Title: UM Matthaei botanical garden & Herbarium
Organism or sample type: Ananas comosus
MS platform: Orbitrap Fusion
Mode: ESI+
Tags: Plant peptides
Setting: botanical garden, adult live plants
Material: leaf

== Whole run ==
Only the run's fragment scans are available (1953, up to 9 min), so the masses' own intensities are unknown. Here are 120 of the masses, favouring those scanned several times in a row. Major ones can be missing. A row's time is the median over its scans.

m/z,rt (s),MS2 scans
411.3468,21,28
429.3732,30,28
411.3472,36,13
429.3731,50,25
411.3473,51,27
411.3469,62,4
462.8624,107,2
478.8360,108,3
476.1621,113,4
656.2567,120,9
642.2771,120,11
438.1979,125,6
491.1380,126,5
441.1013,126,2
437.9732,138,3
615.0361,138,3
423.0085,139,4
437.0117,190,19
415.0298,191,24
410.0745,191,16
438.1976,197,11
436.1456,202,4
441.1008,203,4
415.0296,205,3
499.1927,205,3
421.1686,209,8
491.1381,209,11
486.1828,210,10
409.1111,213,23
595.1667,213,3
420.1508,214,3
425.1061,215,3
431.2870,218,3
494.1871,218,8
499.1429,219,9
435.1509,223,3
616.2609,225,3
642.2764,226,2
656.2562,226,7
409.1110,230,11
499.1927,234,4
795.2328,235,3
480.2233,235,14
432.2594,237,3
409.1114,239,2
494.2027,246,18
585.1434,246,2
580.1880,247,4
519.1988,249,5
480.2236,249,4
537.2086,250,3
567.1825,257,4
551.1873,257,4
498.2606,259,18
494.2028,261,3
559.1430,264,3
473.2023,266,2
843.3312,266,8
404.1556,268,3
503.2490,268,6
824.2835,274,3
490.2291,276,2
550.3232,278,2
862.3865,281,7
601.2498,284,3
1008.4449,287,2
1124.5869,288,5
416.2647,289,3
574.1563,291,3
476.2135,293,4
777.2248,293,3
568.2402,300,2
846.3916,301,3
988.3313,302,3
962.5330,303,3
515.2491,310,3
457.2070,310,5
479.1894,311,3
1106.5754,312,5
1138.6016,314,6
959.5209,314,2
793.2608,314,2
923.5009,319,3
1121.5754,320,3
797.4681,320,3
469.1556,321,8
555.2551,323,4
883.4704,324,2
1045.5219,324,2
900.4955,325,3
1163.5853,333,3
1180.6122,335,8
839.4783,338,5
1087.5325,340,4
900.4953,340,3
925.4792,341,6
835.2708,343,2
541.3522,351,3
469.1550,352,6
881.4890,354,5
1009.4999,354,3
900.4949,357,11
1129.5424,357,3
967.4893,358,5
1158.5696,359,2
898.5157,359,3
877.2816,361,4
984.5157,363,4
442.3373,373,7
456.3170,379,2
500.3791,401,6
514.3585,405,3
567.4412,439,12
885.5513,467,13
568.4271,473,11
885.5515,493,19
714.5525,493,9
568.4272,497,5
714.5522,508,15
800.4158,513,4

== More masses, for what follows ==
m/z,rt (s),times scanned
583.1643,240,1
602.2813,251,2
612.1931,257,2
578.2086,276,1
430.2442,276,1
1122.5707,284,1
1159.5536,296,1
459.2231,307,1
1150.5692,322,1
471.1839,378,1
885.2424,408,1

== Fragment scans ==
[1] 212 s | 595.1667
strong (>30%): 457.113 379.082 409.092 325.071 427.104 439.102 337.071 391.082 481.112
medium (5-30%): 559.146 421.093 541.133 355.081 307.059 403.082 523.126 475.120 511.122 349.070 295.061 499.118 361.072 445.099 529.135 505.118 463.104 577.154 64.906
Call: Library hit: Vicenin 2; C27H30O15; [M+H]+; OC1C(c2c(O)c(C3OC(CO)C(O)C(O)C3O)c3oc(-c4ccc(O)cc4)cc(=O)c3c2O)OC(CO)C(O)C1O. Ambiguous: 5,7-dihydroxy-3-(4-hydroxyphenyl)-6,8-bis[3,4,5-trihydroxy-6-(hydroxymethyl)oxan-2-yl]chromen-4-one (O=c1c(-c2ccc(O)cc2)coc2c(C3OC(CO)C(O)C(O)C3O)c(O)c(C3OC(CO)C(O)C(O)C3O)c(O)c12) fits too. Belongs to Flavonoids.
Peak assignments: 559.146 C27H27O13+ (loss of 2 H2O); 541.133 C27H25O12+ (loss of 3 H2O); 523.126 C27H23O11+; 511.122 C26H23O11+; 505.118 C20H25O15+ (loss of C7H6); 481.112 C25H21O10+; 463.104 C25H19O9+; 457.113 C23H21O10+; 445.099 C18H21O13+; 427.104 C22H19O9+; 355.081 C19H15O7+; 337.071 C19H13O6+; 325.071 C18H13O6+; 307.059 C18H11O5+; 295.061 C17H11O5+

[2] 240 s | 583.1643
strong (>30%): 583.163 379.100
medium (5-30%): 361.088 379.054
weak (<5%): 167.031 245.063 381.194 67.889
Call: [M+Na]+ of C24H32O15; a weak lead is COc1cc(C=CC(=O)OC2C(O)C(CO)OC2(CO)OC2OC(COC(C)=O)C(O)C(O)C2O)ccc1O or something close to it. Likely class: Cinnamic acids and derivatives.
Chance of each structure for C24H32O15 [M+Na]+: COc1cc(C=CC(=O)OC2C(O)C(CO)OC2(CO)OC2OC(COC(C)=O)C(O)C(O)C2O)ccc1O 0.18; COc1cc(C=CC(=O)OCC2OC(CO)(OC3OC(COC(C)=O)C(O)C(O)C3O)C(O)C2O)ccc1O 0.09; COc1cc(C=CC(=O)OC2C(O)C(CO)OC2(CO)OC2OC(CO)C(O)C(O)C2OC(C)=O)ccc1O (in silico) 0.06; not listed 0.67
Peak assignments: 583.163 C24H32NaO15+ precursor; 379.100 C16H20NaO9+; 361.088 C16H18NaO8+; 245.063 C8H14NaO7+; 167.031 C6H8NaO4+

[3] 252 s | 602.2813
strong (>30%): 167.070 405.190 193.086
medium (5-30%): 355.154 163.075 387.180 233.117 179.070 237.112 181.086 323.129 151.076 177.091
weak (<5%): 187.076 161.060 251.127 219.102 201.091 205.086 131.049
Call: [M+NH4]+ of C28H40O13; a weak lead is COc1cc(CC(CO)C(COC2OC(CO)C(O)C(O)C2O)Cc2cc(OC)c(O)c(OC)c2)cc(OC)c1O or something close to it. Likely class: Lignan glycosides.
Chance of each structure for C28H40O13 [M+NH4]+: COc1cc(CC(CO)C(COC2OC(CO)C(O)C(O)C2O)Cc2cc(OC)c(O)c(OC)c2)cc(OC)c1O 0.23; COCC(Cc1cc(OC)c(O)c(OC)c1)C(COC1OC(CO)C(O)C(O)C1O)Cc1cc(O)c(O)c(OC)c1 0.04; COc1cc(CC(CO)C(CO)Cc2cc(OC)c(OC3OC(CO)C(O)C(O)C3O)c(OC)c2)cc(OC)c1O 0.03; not listed 0.70
Peak assignments: 405.190 C22H29O7+; 323.129 C20H19O4+; 237.112 C13H17O4+; 233.117 C14H17O3+; 193.086 C11H13O3+; 181.086 C10H13O3+; 179.070 C10H11O3+; 177.091 C11H13O2+; 167.070 C9H11O3+; 163.075 C10H11O2+; 151.076 C9H11O2+

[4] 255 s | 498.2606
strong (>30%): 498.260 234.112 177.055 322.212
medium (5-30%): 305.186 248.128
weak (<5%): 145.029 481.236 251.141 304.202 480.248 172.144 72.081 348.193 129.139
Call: [M+H]+, C27H35N3O6, C(CCNCCCNC(=O)C=Cc1ccc(O)c(OC)c1)CNC(=O)C=Cc1ccc(O)c(OC)c1, Di-feruloyl-spermidine [level 2] Stereochemistry is not determined. (Phenols).
Peak assignments: 498.260 C27H36N3O6+ precursor; 322.212 C17H28N3O3+; 305.186 C17H25N2O3+; 234.112 C13H16NO3+; 177.055 C10H9O3+ feruloyl acylium; 145.029 C9H5O2+

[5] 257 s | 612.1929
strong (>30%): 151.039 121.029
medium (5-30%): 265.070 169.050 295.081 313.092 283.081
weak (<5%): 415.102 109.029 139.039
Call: [M+NH4]+ of C27H30O15; probably COc1cc2ccc1OC1OC(COC(=O)c3ccc(cc3)OC3OC(COC2=O)C(O)C(O)C3O)C(O)C(O)C1O or a near isomer. Likely class: Tannins.
Peak assignments: 313.092 C14H17O8+; 295.081 C14H15O7+; 283.081 C13H15O7+; 265.070 C13H13O6+; 169.050 C8H9O4+; 151.039 C8H7O3+; 121.029 C7H5O2+

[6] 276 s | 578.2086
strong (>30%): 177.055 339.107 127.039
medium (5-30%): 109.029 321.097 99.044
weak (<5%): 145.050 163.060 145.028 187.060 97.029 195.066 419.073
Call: [M+NH4]+ of C24H32O15; a weak lead is COc1cc(C=CC(=O)OCC2OC(CO)(OC3OC(COC(C)=O)C(O)C(O)C3O)C(O)C2O)ccc1O or something close to it. Likely class: Cinnamic acids and derivatives.
Chance of each structure for C24H32O15 [M+NH4]+: COc1cc(C=CC(=O)OCC2OC(CO)(OC3OC(COC(C)=O)C(O)C(O)C3O)C(O)C2O)ccc1O 0.23; not listed 0.77
Peak assignments: 339.107 C16H19O8+; 321.097 C16H17O7+; 177.055 C10H9O3+; 145.050 C6H9O4+; 109.029 C6H5O2+; 99.044 C5H7O2+

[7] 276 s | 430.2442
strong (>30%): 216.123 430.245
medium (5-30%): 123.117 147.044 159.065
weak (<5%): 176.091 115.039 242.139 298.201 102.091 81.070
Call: [M+H]+ of C21H35NO8, probably COC(=O)CCC(=O)OCCN1C(C)(C)CC(OC(=O)CCC(=O)OC)CC1(C)C. Likely class: Carboxylic acids and derivatives.
Chance of each structure for C21H35NO8 [M+H]+: COC(=O)CCC(=O)OCCN1C(C)(C)CC(OC(=O)CCC(=O)OC)CC1(C)C 0.77; not listed 0.23
Peak assignments: 430.245 C21H36NO8+ precursor; 216.123 C10H18NO4+; 176.091 C7H14NO4+; 159.065 C7H11O4+; 147.044 C9H7O2+; 123.117 C9H15+

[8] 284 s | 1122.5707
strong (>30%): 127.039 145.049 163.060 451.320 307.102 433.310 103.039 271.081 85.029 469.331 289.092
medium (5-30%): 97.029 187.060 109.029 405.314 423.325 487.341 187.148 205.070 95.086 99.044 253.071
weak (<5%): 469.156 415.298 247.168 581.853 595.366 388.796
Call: [M+NH4]+ of C53H84O24; a weak lead is Saponarioside L, CC1(C)CCC2(C(=O)OC3OC(COC4OC(CO)C(O)C(O)C4O)C(O)C(OC4OC(CO)C(O)C(O)C4O)C3O)CCC3(C)C(=CCC4C5(C)CCC(OC6OCC(O)C(O)C6O)C(C)(C(=O)O)C5CCC43C)C2C1 or something close to it. Likely class: Prenol lipids.
Chance of each structure for C53H84O24 [M+NH4]+: Saponarioside L, CC1(C)CCC2(C(=O)OC3OC(COC4OC(CO)C(O)C(O)C4O)C(O)C(OC4OC(CO)C(O)C(O)C4O)C3O)CCC3(C)C(=CCC4C5(C)CCC(OC6OCC(O)C(O)C6O)C(C)(C(=O)O)C5CCC43C)C2C1 0.20; Camellidin II, CC1(C)CCC2C(=O)CC3(C)C(=CCC4C5(C)CCC(OC6OC(C(=O)O)C(O)C(OC7OC(CO)C(O)C(O)C7OC7OC(CO)C(O)C(O)C7O)C6OC6OC(CO)C(O)C(O)C6O)C(C)(C)C5CCC43C)C2(O)C1 0.10; Camellioside a, CC1(C)CCC2(O)C(=O)CC3(C)C(=CCC4C5(C)CCC(OC6OC(C(=O)O)C(O)C(OC7OC(CO)C(O)C(O)C7OC7OC(CO)C(O)C(O)C7O)C6OC6OC(CO)C(O)C(O)C6O)C(C)(C)C5CCC43C)C2C1 0.09; CC1(C(=O)O)CCC2(C(=O)OC3OC(CO)C(O)C(O)C3O)CCC3(C)C(=CCC4C5(C)CCC(OC6OCC(OC7OC(CO)C(O)C(O)C7O)C(O)C6OC6OC(CO)C(O)C(O)C6O)C(C)(C)C5CCC43C)C2C1 0.07; CC1(C)CCC2(C(=O)OC3OC(COC4OC(CO)C(O)C(O)C4O)C(O)C(OC4OC(CO)C(O)C(O)C4O)C3O)CCC3(C)C(=CCC4C5(C)CCC(OC6OC(CO)C(O)C6O)C(C)(C(=O)O)C5CCC43C)C2C1 0.04; not listed 0.50
Peak assignments: 487.341 C30H47O5+; 469.331 C30H45O4+; 469.156 C18H29O14+; 451.320 C30H43O3+; 433.310 C30H41O2+; 423.325 C29H43O2+; 415.298 C30H39O+; 405.314 C29H41O+; 307.102 C12H19O9+; 289.092 C12H17O8+; 271.081 C12H15O7+; 253.071 C12H13O6+; 205.070 C8H13O6+; 187.148 C14H19+; 187.060 C8H11O5+; 163.060 C6H11O5+; 145.049 C6H9O4+; 109.029 C6H5O2+; 103.039 C4H7O3+; 99.044 C5H7O2+; 97.029 C5H5O2+; 95.086 C7H11+; 85.029 C4H5O2+

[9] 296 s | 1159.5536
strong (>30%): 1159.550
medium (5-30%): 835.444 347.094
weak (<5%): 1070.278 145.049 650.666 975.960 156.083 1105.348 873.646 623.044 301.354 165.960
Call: [M+Na]+ of C54H88O25; a weak lead is CC1(C)CCC2(C(=O)OC3OC(COC4OC(CO)C(O)C(O)C4O)C(O)C(O)C3O)CCC3(C)C(=CCC4C5(C)CC(O)C(OC6OC(CO)C(O)C(OC7OC(CO)C(O)C(O)C7O)C6O)C(C)(CO)C5CCC43C)C2C1 or something close to it. Likely class: Prenol lipids.
Chance of each structure for C54H88O25 [M+Na]+: CC1(C)CCC2(C(=O)OC3OC(COC4OC(CO)C(O)C(O)C4O)C(O)C(O)C3O)CCC3(C)C(=CCC4C5(C)CC(O)C(OC6OC(CO)C(O)C(OC7OC(CO)C(O)C(O)C7O)C6O)C(C)(CO)C5CCC43C)C2C1 0.16; CC1(C)CCC2(C(=O)OC3OC(COC4OC(CO)C(O)C(O)C4O)C(O)C(O)C3O)CCC3(C)C(=CCC4C5(C)CC(O)C(OC6OC(CO)C(OC7OC(CO)C(O)C(O)C7O)C(O)C6O)C(C)(CO)C5CCC43C)C2C1 0.14; CC1(C)CCC2(C(=O)OC3OC(CO)C(O)C(O)C3O)CCC3(C)C(=CCC4C5(C)CC(O)C(OC6OC(CO)C(O)C(OC7OC(CO)C(O)C(OC8OC(CO)C(O)C(O)C8O)C7O)C6O)C(C)(CO)C5CCC43C)C2C1 0.04; CC1(C)CCC2(C(=O)OC3OC(CO)C(O)C(O)C3O)CCC3(C)C(=CCC4C5(C)CC(O)C(OC6OC(CO)C(O)C(OC7OC(CO)C(OC8OC(CO)C(O)C(O)C8O)C(O)C7O)C6O)C(C)(CO)C5CCC43C)C2C1 0.04; CC1(C)CCC2(C(=O)OC3OC(CO)C(O)C(O)C3O)CCC3(C)C(=CCC4C5(C)CC(O)C(OC6OC(CO)C(OC7OC(CO)C(O)C(O)C7O)C(OC7OC(CO)C(O)C(O)C7O)C6O)C(C)(CO)C5CCC43C)C2C1 0.04; not listed 0.58
Peak assignments: 1159.550 C54H88NaO25+ precursor; 835.444 C42H68NaO15+; 347.094 C12H20NaO10+; 145.049 C6H9O4+

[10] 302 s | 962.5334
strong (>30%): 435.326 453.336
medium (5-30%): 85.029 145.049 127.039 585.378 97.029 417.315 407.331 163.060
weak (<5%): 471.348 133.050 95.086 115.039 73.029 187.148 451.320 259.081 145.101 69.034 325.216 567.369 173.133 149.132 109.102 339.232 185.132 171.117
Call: Level 3: C47H76O19 | [M+NH4]+ | CC(=CCCC(C)C1CC(O)C2(C)C3CCC4C(C)(C)C(OC5OC(COC6OCC(O)C(O)C6O)C(O)C(O)C5O)CCC45CC35CC(O)C12C)C(=O)OC1OC(CO)C(O)C(O)C1O or isomer. (Lipids and lipid-like molecules / Steroids and steroid derivatives).
Peak assignments: 453.336 C30H45O3+; 435.326 C30H43O2+; 417.315 C30H41O+; 407.331 C29H43O+; 187.148 C14H19+; 185.132 C14H17+; 173.133 C13H17+; 171.117 C13H15+; 163.060 C6H11O5+; 149.132 C11H17+; 145.101 C11H13+; 145.049 C6H9O4+; 133.050 C5H9O4+; 115.039 C5H7O3+; 109.102 C8H13+; 97.029 C5H5O2+; 95.086 C7H11+; 85.029 C4H5O2+; 73.029 C3H5O2+; 69.034 C4H5O+

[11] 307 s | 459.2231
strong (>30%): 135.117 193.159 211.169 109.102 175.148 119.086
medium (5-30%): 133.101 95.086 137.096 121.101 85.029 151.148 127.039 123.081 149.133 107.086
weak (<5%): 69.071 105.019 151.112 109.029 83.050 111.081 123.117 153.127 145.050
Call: [M+H]+ of C22H34O10; a weak lead is CC1=CC(=O)CC(C)(C)C1CCC(C)OC1OC(COC(=O)CC(=O)O)C(O)C(O)C1O or something close to it. Likely class: Fatty Acyls.
Peak assignments: 211.169 C13H23O2+; 193.159 C13H21O+; 175.148 C13H19+; 151.148 C11H19+; 149.133 C11H17+; 137.096 C9H13O+; 135.117 C10H15+; 133.101 C10H13+; 123.081 C8H11O+; 121.101 C9H13+; 119.086 C9H11+; 109.102 C8H13+; 107.086 C8H11+; 95.086 C7H11+; 85.029 C4H5O2+

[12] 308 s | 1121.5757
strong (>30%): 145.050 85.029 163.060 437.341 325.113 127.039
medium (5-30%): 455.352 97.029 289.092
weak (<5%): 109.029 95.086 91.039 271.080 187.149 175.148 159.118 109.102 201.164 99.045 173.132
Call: [M+H]+ of C54H88O24; a weak lead is CC1(C)CCC2(C(=O)O)CCC3(C)C(=CCC4C5(C)CCC(OC6OC(CO)C(O)C(OC7OC(CO)C(O)C(OC8OC(CO)C(O)C(O)C8O)C7O)C6OC6OC(CO)C(O)C(O)C6O)C(C)(CO)C5CCC43C)C2C1 or something close to it. Likely class: Prenol lipids.
Peak assignments: 455.352 C30H47O3+; 437.341 C30H45O2+; 325.113 C12H21O10+; 289.092 C12H17O8+; 163.060 C6H11O5+; 145.050 C6H9O4+; 97.029 C5H5O2+; 85.029 C4H5O2+

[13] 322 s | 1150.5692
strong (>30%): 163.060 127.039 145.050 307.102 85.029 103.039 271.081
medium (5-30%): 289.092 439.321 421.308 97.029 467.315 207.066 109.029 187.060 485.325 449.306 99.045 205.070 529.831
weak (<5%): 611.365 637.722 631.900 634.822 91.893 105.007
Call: [M+NH4]+ of C54H84O25; a weak lead is CC1(C)CCC2(C(=O)OC3OC(COC4OC(COC(=O)CC(C)(O)CC(=O)O)C(O)C(O)C4O)C(O)C(OC4OC(CO)C(O)C(O)C4O)C3O)C(O)CC3(C)C(=CCC4C5(C)CCC(O)C(C)(C(=O)O)C5CCC43C)C2C1 or something close to it.
Peak assignments: 485.325 C30H45O5+; 467.315 C30H43O4+; 449.306 C30H41O3+; 439.321 C29H43O3+; 421.308 C29H41O2+; 307.102 C12H19O9+; 289.092 C12H17O8+; 271.081 C12H15O7+; 207.066 C11H11O4+; 205.070 C8H13O6+; 187.060 C8H11O5+; 163.060 C6H11O5+; 145.050 C6H9O4+; 109.029 C6H5O2+; 103.039 C4H7O3+; 99.045 C5H7O2+; 97.029 C5H5O2+; 85.029 C4H5O2+

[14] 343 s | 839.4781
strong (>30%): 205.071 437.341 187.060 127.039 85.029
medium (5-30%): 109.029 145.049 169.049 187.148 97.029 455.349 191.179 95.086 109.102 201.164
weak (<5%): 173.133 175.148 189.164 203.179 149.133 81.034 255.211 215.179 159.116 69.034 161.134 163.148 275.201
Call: [M+H]+ of C44H70O15; a weak lead is CC(=O)OCC1OC(OC2CCC3(C)C(CCC4(C)C3CC=C3C5CC(C)(C)CCC5(C(=O)OC5OC(CO)C(O)C(O)C5O)C(O)CC34C)C2(C)C)C(O)C(O)C1O or something close to it. Likely class: Prenol lipids.
Peak assignments: 437.341 C30H45O2+; 205.071 C8H13O6+; 203.179 C15H23+; 201.164 C15H21+; 191.179 C14H23+; 189.164 C14H21+; 187.148 C14H19+; 187.060 C8H11O5+; 175.148 C13H19+; 173.133 C13H17+; 169.049 C8H9O4+; 145.049 C6H9O4+; 109.102 C8H13+; 109.029 C6H5O2+; 97.029 C5H5O2+; 95.086 C7H11+; 85.029 C4H5O2+

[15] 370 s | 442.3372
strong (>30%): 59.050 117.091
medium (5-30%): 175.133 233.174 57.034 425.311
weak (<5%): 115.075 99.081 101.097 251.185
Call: [M+NH4]+ of C21H44O8, probably PPG (7), CC(O)COC(C)COC(C)COC(C)COC(C)COC(C)COC(C)CO. Likely class: Organooxygen compounds.
Chance of each structure for C21H44O8 [M+NH4]+: PPG (7), CC(O)COC(C)COC(C)COC(C)COC(C)COC(C)COC(C)CO 0.86; CC(O)COCC(C)OCC(C)OCC(C)OCC(C)OCC(C)OCC(C)O 0.03; not listed 0.11
Peak assignments: 425.311 C21H45O8+ (loss of NH3); 233.174 C12H25O4+; 175.133 C9H19O3+; 117.091 C6H13O2+; 59.050 C3H7O+; 57.034 C3H5O+

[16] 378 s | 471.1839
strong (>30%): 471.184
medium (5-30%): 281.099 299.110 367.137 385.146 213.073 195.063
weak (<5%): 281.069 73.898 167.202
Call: [M+Na]+ of C20H32O11, probably CC(O)CC(=O)OC(C)CC(=O)OC(C)CC(=O)OC(C)CC(=O)OC(C)CC(=O)O. Likely class: Carboxylic acids and derivatives.
Chance of each structure for C20H32O11 [M+Na]+: CC(O)CC(=O)OC(C)CC(=O)OC(C)CC(=O)OC(C)CC(=O)OC(C)CC(=O)O 0.78; not listed 0.22
Peak assignments: 471.184 C20H32NaO11+ precursor; 385.146 C16H26NaO9+ (loss of C4H6O2); 367.137 C16H24NaO8+; 299.110 C12H20NaO7+; 281.099 C12H18NaO6+; 213.073 C8H14NaO5+; 195.063 C8H12NaO4+

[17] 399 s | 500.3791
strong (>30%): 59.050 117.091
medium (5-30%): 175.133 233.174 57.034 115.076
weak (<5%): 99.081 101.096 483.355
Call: [M+NH4]+ of C24H50O9, probably PPG (8), CC(O)COC(C)COC(C)COC(C)COC(C)COC(C)COC(C)COC(C)CO. Likely class: Organooxygen compounds.
Chance of each structure for C24H50O9 [M+NH4]+: PPG (8), CC(O)COC(C)COC(C)COC(C)COC(C)COC(C)COC(C)COC(C)CO 0.72; CC(O)COC(C)COC(C)COC(C)COCC(C)OCC(C)OCC(C)OCC(C)O 0.06; not listed 0.22
Peak assignments: 233.174 C12H25O4+; 175.133 C9H19O3+; 117.091 C6H13O2+; 115.076 C6H11O2+; 59.050 C3H7O+; 57.034 C3H5O+

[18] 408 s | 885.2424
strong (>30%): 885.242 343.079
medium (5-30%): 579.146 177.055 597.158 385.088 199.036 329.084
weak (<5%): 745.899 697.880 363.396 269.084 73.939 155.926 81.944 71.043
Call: COc1cc(C=CC(=O)OCC2OC(COC(C)=O)(OC3OC(COC(C)=O)C(OC(C)=O)C(O)C3OC(C)=O)C(OC(=O)C=Cc3ccc(O)c(OC)c3)C2O)ccc1O or a close isomer (C40H46O21, [M+Na]+). Likely class: Carboxylic acids and derivatives.
Chance of each structure for C40H46O21 [M+Na]+: COc1cc(C=CC(=O)OCC2OC(COC(C)=O)(OC3OC(COC(C)=O)C(OC(C)=O)C(O)C3OC(C)=O)C(OC(=O)C=Cc3ccc(O)c(OC)c3)C2O)ccc1O 0.17; COc1cc(C=CC(=O)OCC2OC(COC(C)=O)(OC3OC(COC(C)=O)C(O)C(OC(C)=O)C3OC(C)=O)C(OC(=O)C=Cc3ccc(O)c(OC)c3)C2O)ccc1O 0.10; COc1cc(C=CC(=O)OCC2OC(COC(C)=O)(OC3OC(COC(C)=O)C(OC(C)=O)C(OC(C)=O)C3O)C(OC(=O)C=Cc3ccc(O)c(OC)c3)C2O)ccc1O 0.06; COc1cc(C=CC(=O)OCC2OC(CO)(OC3OC(COC(C)=O)C(OC(C)=O)C(O)C3OC(C)=O)C(OC(=O)C=Cc3ccc(OC(C)=O)c(OC)c3)C2O)ccc1O (in silico) 0.04; not listed 0.63
Peak assignments: 885.242 C40H46NaO21+ precursor; 579.146 C28H28NaO12+; 343.079 C16H16NaO7+; 329.084 C12H18NaO9+; 199.036 C10H8NaO3+; 177.055 C10H9O3+

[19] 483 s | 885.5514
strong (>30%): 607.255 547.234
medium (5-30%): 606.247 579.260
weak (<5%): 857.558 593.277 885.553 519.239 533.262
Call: [M+H]+ of C55H72N4O6; a weak lead is Pheophytin-b, C=Cc1c(C)c2cc3nc(c4c5[nH]c(cc6nc(cc1[nH]2)C(C=O)=C6CC)c(C)c5C(=O)C4C(=O)OC)C(CCC(=O)OCC=C(C)CCCC(C)CCCC(C)CCCC(C)C)C3C or something close to it. Likely class: Tetrapyrroles and derivatives.
Peak assignments: 885.553 C55H73N4O6+ precursor; 857.558 C54H73N4O5+ (loss of CO); 607.255 C35H35N4O6+; 606.247 C35H34N4O6+•; 593.277 C35H37N4O5+; 579.260 C34H35N4O5+; 547.234 C33H31N4O4+

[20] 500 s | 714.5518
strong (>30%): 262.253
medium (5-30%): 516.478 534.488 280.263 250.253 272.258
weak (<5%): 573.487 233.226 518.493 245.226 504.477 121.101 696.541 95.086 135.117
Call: Tentatively the lipid HexCer 34:2;O3 (C40H75NO9, [M+H]+).
Peak assignments: 573.487 C37H65O4+; 534.488 C34H64NO3+; 518.493 C34H64NO2+; 516.478 C34H62NO2+; 504.477 C33H62NO2+; 280.263 C18H34NO+; 272.258 C16H34NO2+; 262.253 C18H32N+; 250.253 C17H32N+; 245.226 C18H29+; 233.226 C17H29+

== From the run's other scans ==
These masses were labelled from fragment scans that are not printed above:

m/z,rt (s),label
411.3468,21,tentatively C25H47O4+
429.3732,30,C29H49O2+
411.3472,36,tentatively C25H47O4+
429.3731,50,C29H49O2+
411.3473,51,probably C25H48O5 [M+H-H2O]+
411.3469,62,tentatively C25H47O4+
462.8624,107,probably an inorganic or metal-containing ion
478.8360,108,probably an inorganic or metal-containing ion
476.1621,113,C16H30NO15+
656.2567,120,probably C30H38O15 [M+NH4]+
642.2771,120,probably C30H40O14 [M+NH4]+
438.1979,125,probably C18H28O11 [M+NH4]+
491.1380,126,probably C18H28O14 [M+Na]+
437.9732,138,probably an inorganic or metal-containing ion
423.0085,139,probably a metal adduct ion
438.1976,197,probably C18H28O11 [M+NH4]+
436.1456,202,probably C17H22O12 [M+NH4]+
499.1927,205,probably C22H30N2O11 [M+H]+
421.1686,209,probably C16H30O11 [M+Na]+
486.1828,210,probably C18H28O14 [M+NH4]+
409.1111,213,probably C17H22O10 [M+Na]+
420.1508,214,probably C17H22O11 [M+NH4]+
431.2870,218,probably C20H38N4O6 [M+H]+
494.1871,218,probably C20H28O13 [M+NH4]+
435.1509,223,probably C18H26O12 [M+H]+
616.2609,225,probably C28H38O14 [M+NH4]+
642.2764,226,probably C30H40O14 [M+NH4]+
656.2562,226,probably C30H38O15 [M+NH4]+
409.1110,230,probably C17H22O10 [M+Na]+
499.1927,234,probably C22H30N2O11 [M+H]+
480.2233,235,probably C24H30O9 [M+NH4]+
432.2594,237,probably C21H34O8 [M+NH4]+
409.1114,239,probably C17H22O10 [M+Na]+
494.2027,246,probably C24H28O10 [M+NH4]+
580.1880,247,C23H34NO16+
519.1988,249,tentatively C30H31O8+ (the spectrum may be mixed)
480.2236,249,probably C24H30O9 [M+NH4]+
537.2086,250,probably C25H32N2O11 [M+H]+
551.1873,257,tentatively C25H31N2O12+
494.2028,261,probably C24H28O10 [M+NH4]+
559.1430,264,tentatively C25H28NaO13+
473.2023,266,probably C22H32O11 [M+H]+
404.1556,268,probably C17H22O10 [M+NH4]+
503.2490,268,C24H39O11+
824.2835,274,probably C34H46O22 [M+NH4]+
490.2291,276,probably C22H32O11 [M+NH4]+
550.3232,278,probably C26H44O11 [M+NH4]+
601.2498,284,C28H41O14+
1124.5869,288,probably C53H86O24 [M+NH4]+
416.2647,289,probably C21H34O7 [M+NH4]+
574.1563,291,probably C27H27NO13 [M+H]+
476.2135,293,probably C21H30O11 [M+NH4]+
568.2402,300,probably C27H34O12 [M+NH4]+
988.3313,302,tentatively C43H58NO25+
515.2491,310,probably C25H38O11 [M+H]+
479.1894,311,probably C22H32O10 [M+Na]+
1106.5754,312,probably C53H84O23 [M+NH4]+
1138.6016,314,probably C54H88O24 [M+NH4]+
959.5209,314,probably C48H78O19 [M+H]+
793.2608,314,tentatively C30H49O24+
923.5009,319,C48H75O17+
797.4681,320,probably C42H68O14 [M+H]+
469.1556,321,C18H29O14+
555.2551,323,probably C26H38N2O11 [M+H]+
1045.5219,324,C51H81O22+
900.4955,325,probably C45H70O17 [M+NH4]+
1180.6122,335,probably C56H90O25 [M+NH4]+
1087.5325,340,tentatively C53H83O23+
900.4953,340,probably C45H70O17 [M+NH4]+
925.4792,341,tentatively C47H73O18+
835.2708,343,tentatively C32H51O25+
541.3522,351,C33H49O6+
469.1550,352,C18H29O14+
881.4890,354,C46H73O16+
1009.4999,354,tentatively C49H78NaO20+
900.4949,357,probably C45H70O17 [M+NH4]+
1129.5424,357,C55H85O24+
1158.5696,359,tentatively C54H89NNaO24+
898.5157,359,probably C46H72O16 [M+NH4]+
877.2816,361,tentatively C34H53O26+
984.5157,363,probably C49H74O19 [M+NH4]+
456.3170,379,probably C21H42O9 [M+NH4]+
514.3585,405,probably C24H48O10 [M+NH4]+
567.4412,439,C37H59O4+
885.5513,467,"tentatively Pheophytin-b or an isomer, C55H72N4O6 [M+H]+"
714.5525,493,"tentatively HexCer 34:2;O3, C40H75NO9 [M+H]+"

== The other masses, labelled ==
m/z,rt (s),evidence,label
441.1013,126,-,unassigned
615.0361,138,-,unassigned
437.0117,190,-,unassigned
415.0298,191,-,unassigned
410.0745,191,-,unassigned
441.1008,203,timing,probably [M+Na]+ of the molecule that gives 436.1456 (C17H22O12)
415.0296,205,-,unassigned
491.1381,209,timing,probably [M+Na]+ of the molecule that gives 486.1828 (C18H28O14)
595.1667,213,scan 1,"putatively Vicenin 2 or an isomer, C27H30O15 [M+H]+"
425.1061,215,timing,probably [M+Na]+ of the molecule that gives 420.1508 (C17H22O11)
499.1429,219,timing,probably [M+Na]+ of the molecule that gives 494.1871 (C20H28O13)
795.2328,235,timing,probably [2M+Na]+ of the molecule that gives 409.1110 (C17H22O10)
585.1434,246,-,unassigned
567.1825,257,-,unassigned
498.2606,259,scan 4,"putatively Di-feruloyl-spermidine, C27H35N3O6 [M+H]+"
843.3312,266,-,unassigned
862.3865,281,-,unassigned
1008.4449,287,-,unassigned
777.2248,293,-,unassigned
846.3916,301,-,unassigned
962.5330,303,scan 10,"tentatively CC(=CCCC(C)C1CC(O)C2(C)C3CCC4C(C)(C)C(OC5OC(COC6OCC(O)C(O)C6O)C(O)C(O)C5O)CCC45CC35CC(O)C12C)C(=O)OC1OC(CO)C(O)C(O)C1O or an isomer, C47H76O19 [M+NH4]+"
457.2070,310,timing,probably [M+H]+ of the molecule that gives 479.1894 (C22H32O10)
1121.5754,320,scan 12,"tentatively CC1(C)CCC2(C(=O)O)CCC3(C)C(=CCC4C5(C)CCC(OC6OC(CO)C(O)C(OC7OC(CO)C(O)C(OC8OC(CO)C(O)C(O)C8O)C7O)C6OC6OC(CO)C(O)C(O)C6O)C(C)(CO)C5CCC43C)C2C1 or an isomer, C54H88O24 [M+H]+"
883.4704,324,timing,probably [M+H]+ of the molecule that gives 900.4955 (C45H70O17)
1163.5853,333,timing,probably [M+H]+ of the molecule that gives 1180.6122 (C56H90O25)
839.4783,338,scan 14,"tentatively CC(=O)OCC1OC(OC2CCC3(C)C(CCC4(C)C3CC=C3C5CC(C)(C)CCC5(C(=O)OC5OC(CO)C(O)C(O)C5O)C(O)CC34C)C2(C)C)C(O)C(O)C1O or an isomer, C44H70O15 [M+H]+"
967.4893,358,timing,probably [M+H]+ of the molecule that gives 984.5157 (C49H74O19)
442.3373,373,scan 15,"likely PPG (7), C21H44O8 [M+NH4]+, usually a lab contaminant"
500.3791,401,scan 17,"likely PPG (8), C24H50O9 [M+NH4]+, usually a lab contaminant"
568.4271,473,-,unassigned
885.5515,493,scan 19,"tentatively Pheophytin-b or an isomer, C55H72N4O6 [M+H]+"
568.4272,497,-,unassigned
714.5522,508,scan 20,"tentatively HexCer 34:2;O3, C40H75NO9 [M+H]+"
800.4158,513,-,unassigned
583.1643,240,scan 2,"tentatively COc1cc(C=CC(=O)OC2C(O)C(CO)OC2(CO)OC2OC(COC(C)=O)C(O)C(O)C2O)ccc1O or an isomer, C24H32O15 [M+Na]+"
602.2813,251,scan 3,"tentatively COc1cc(CC(CO)C(COC2OC(CO)C(O)C(O)C2O)Cc2cc(OC)c(O)c(OC)c2)cc(OC)c1O or an isomer, C28H40O13 [M+NH4]+"
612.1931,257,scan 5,"likely COc1cc2ccc1OC1OC(COC(=O)c3ccc(cc3)OC3OC(COC2=O)C(O)C(O)C3O)C(O)C(O)C1O or an isomer, C27H30O15 [M+NH4]+"
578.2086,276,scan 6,"tentatively COc1cc(C=CC(=O)OCC2OC(CO)(OC3OC(COC(C)=O)C(O)C(O)C3O)C(O)C2O)ccc1O or an isomer, C24H32O15 [M+NH4]+"
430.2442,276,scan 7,"likely COC(=O)CCC(=O)OCCN1C(C)(C)CC(OC(=O)CCC(=O)OC)CC1(C)C, C21H35NO8 [M+H]+, usually a lab contaminant"
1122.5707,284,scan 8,"tentatively Saponarioside L or an isomer, C53H84O24 [M+NH4]+"
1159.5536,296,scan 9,"tentatively CC1(C)CCC2(C(=O)OC3OC(COC4OC(CO)C(O)C(O)C4O)C(O)C(O)C3O)CCC3(C)C(=CCC4C5(C)CC(O)C(OC6OC(CO)C(O)C(OC7OC(CO)C(O)C(O)C7O)C6O)C(C)(CO)C5CCC43C)C2C1 or an isomer, C54H88O25 [M+Na]+"
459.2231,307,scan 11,"tentatively CC1=CC(=O)CC(C)(C)C1CCC(C)OC1OC(COC(=O)CC(=O)O)C(O)C(O)C1O or an isomer, C22H34O10 [M+H]+"
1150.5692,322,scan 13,"tentatively CC1(C)CCC2(C(=O)OC3OC(COC4OC(COC(=O)CC(C)(O)CC(=O)O)C(O)C(O)C4O)C(O)C(OC4OC(CO)C(O)C(O)C4O)C3O)C(O)CC3(C)C(=CCC4C5(C)CCC(O)C(C)(C(=O)O)C5CCC43C)C2C1 or an isomer, C54H84O25 [M+NH4]+"
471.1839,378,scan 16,"likely CC(O)CC(=O)OC(C)CC(=O)OC(C)CC(=O)OC(C)CC(=O)OC(C)CC(=O)O, C20H32O11 [M+Na]+"
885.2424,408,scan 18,"COc1cc(C=CC(=O)OCC2OC(COC(C)=O)(OC3OC(COC(C)=O)C(OC(C)=O)C(O)C3OC(C)=O)C(OC(=O)C=Cc3ccc(O)c(OC)c3)C2O)ccc1O or an isomer, C40H46O21 [M+Na]+"

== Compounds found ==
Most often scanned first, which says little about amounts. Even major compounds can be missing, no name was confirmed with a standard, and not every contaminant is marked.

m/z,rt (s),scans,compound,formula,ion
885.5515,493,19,tentatively Pheophytin-b or an isomer,C55H72N4O6,[M+H]+
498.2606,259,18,putatively Di-feruloyl-spermidine,C27H35N3O6,[M+H]+
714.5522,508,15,tentatively HexCer 34:2;O3,C40H75NO9,[M+H]+
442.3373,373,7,"likely PPG (7), usually a lab contaminant",C21H44O8,[M+NH4]+
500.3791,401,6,"likely PPG (8), usually a lab contaminant",C24H50O9,[M+NH4]+
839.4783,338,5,tentatively CC(=O)OCC1OC(OC2CCC3(C)C(CCC4(C)C3CC=C3C5CC(C)(C)CCC5(C(=O)OC5OC(CO)C(O)C(O)C5O)C(O)CC34C)C2(C)C)C(O)C(O)C1O or an isomer,C44H70O15,[M+H]+
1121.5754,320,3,tentatively CC1(C)CCC2(C(=O)O)CCC3(C)C(=CCC4C5(C)CCC(OC6OC(CO)C(O)C(OC7OC(CO)C(O)C(OC8OC(CO)C(O)C(O)C8O)C7O)C6OC6OC(CO)C(O)C(O)C6O)C(C)(CO)C5CCC43C)C2C1 or an isomer,C54H88O24,[M+H]+
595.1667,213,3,putatively Vicenin 2 or an isomer,C27H30O15,[M+H]+
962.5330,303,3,tentatively CC(=CCCC(C)C1CC(O)C2(C)C3CCC4C(C)(C)C(OC5OC(COC6OCC(O)C(O)C6O)C(O)C(O)C5O)CCC45CC35CC(O)C12C)C(=O)OC1OC(CO)C(O)C(O)C1O or an isomer,C47H76O19,[M+NH4]+
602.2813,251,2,tentatively COc1cc(CC(CO)C(COC2OC(CO)C(O)C(O)C2O)Cc2cc(OC)c(O)c(OC)c2)cc(OC)c1O or an isomer,C28H40O13,[M+NH4]+
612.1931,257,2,likely COc1cc2ccc1OC1OC(COC(=O)c3ccc(cc3)OC3OC(COC2=O)C(O)C(O)C3O)C(O)C(O)C1O or an isomer,C27H30O15,[M+NH4]+
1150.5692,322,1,tentatively CC1(C)CCC2(C(=O)OC3OC(COC4OC(COC(=O)CC(C)(O)CC(=O)O)C(O)C(O)C4O)C(O)C(OC4OC(CO)C(O)C(O)C4O)C3O)C(O)CC3(C)C(=CCC4C5(C)CCC(O)C(C)(C(=O)O)C5CCC43C)C2C1 or an isomer,C54H84O25,[M+NH4]+
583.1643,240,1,tentatively COc1cc(C=CC(=O)OC2C(O)C(CO)OC2(CO)OC2OC(COC(C)=O)C(O)C(O)C2O)ccc1O or an isomer,C24H32O15,[M+Na]+
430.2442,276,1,"likely COC(=O)CCC(=O)OCCN1C(C)(C)CC(OC(=O)CCC(=O)OC)CC1(C)C, usually a lab contaminant",C21H35NO8,[M+H]+
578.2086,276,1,tentatively COc1cc(C=CC(=O)OCC2OC(CO)(OC3OC(COC(C)=O)C(O)C(O)C3O)C(O)C2O)ccc1O or an isomer,C24H32O15,[M+NH4]+
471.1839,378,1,likely CC(O)CC(=O)OC(C)CC(=O)OC(C)CC(=O)OC(C)CC(=O)OC(C)CC(=O)O,C20H32O11,[M+Na]+
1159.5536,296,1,tentatively CC1(C)CCC2(C(=O)OC3OC(COC4OC(CO)C(O)C(O)C4O)C(O)C(O)C3O)CCC3(C)C(=CCC4C5(C)CC(O)C(OC6OC(CO)C(O)C(OC7OC(CO)C(O)C(O)C7O)C6O)C(C)(CO)C5CCC43C)C2C1 or an isomer,C54H88O25,[M+Na]+
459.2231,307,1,tentatively CC1=CC(=O)CC(C)(C)C1CCC(C)OC1OC(COC(=O)CC(=O)O)C(O)C(O)C1O or an isomer,C22H34O10,[M+H]+
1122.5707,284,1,tentatively Saponarioside L or an isomer,C53H84O24,[M+NH4]+
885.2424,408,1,COc1cc(C=CC(=O)OCC2OC(COC(C)=O)(OC3OC(COC(C)=O)C(OC(C)=O)C(O)C3OC(C)=O)C(OC(=O)C=Cc3ccc(O)c(OC)c3)C2O)ccc1O or an isomer,C40H46O21,[M+Na]+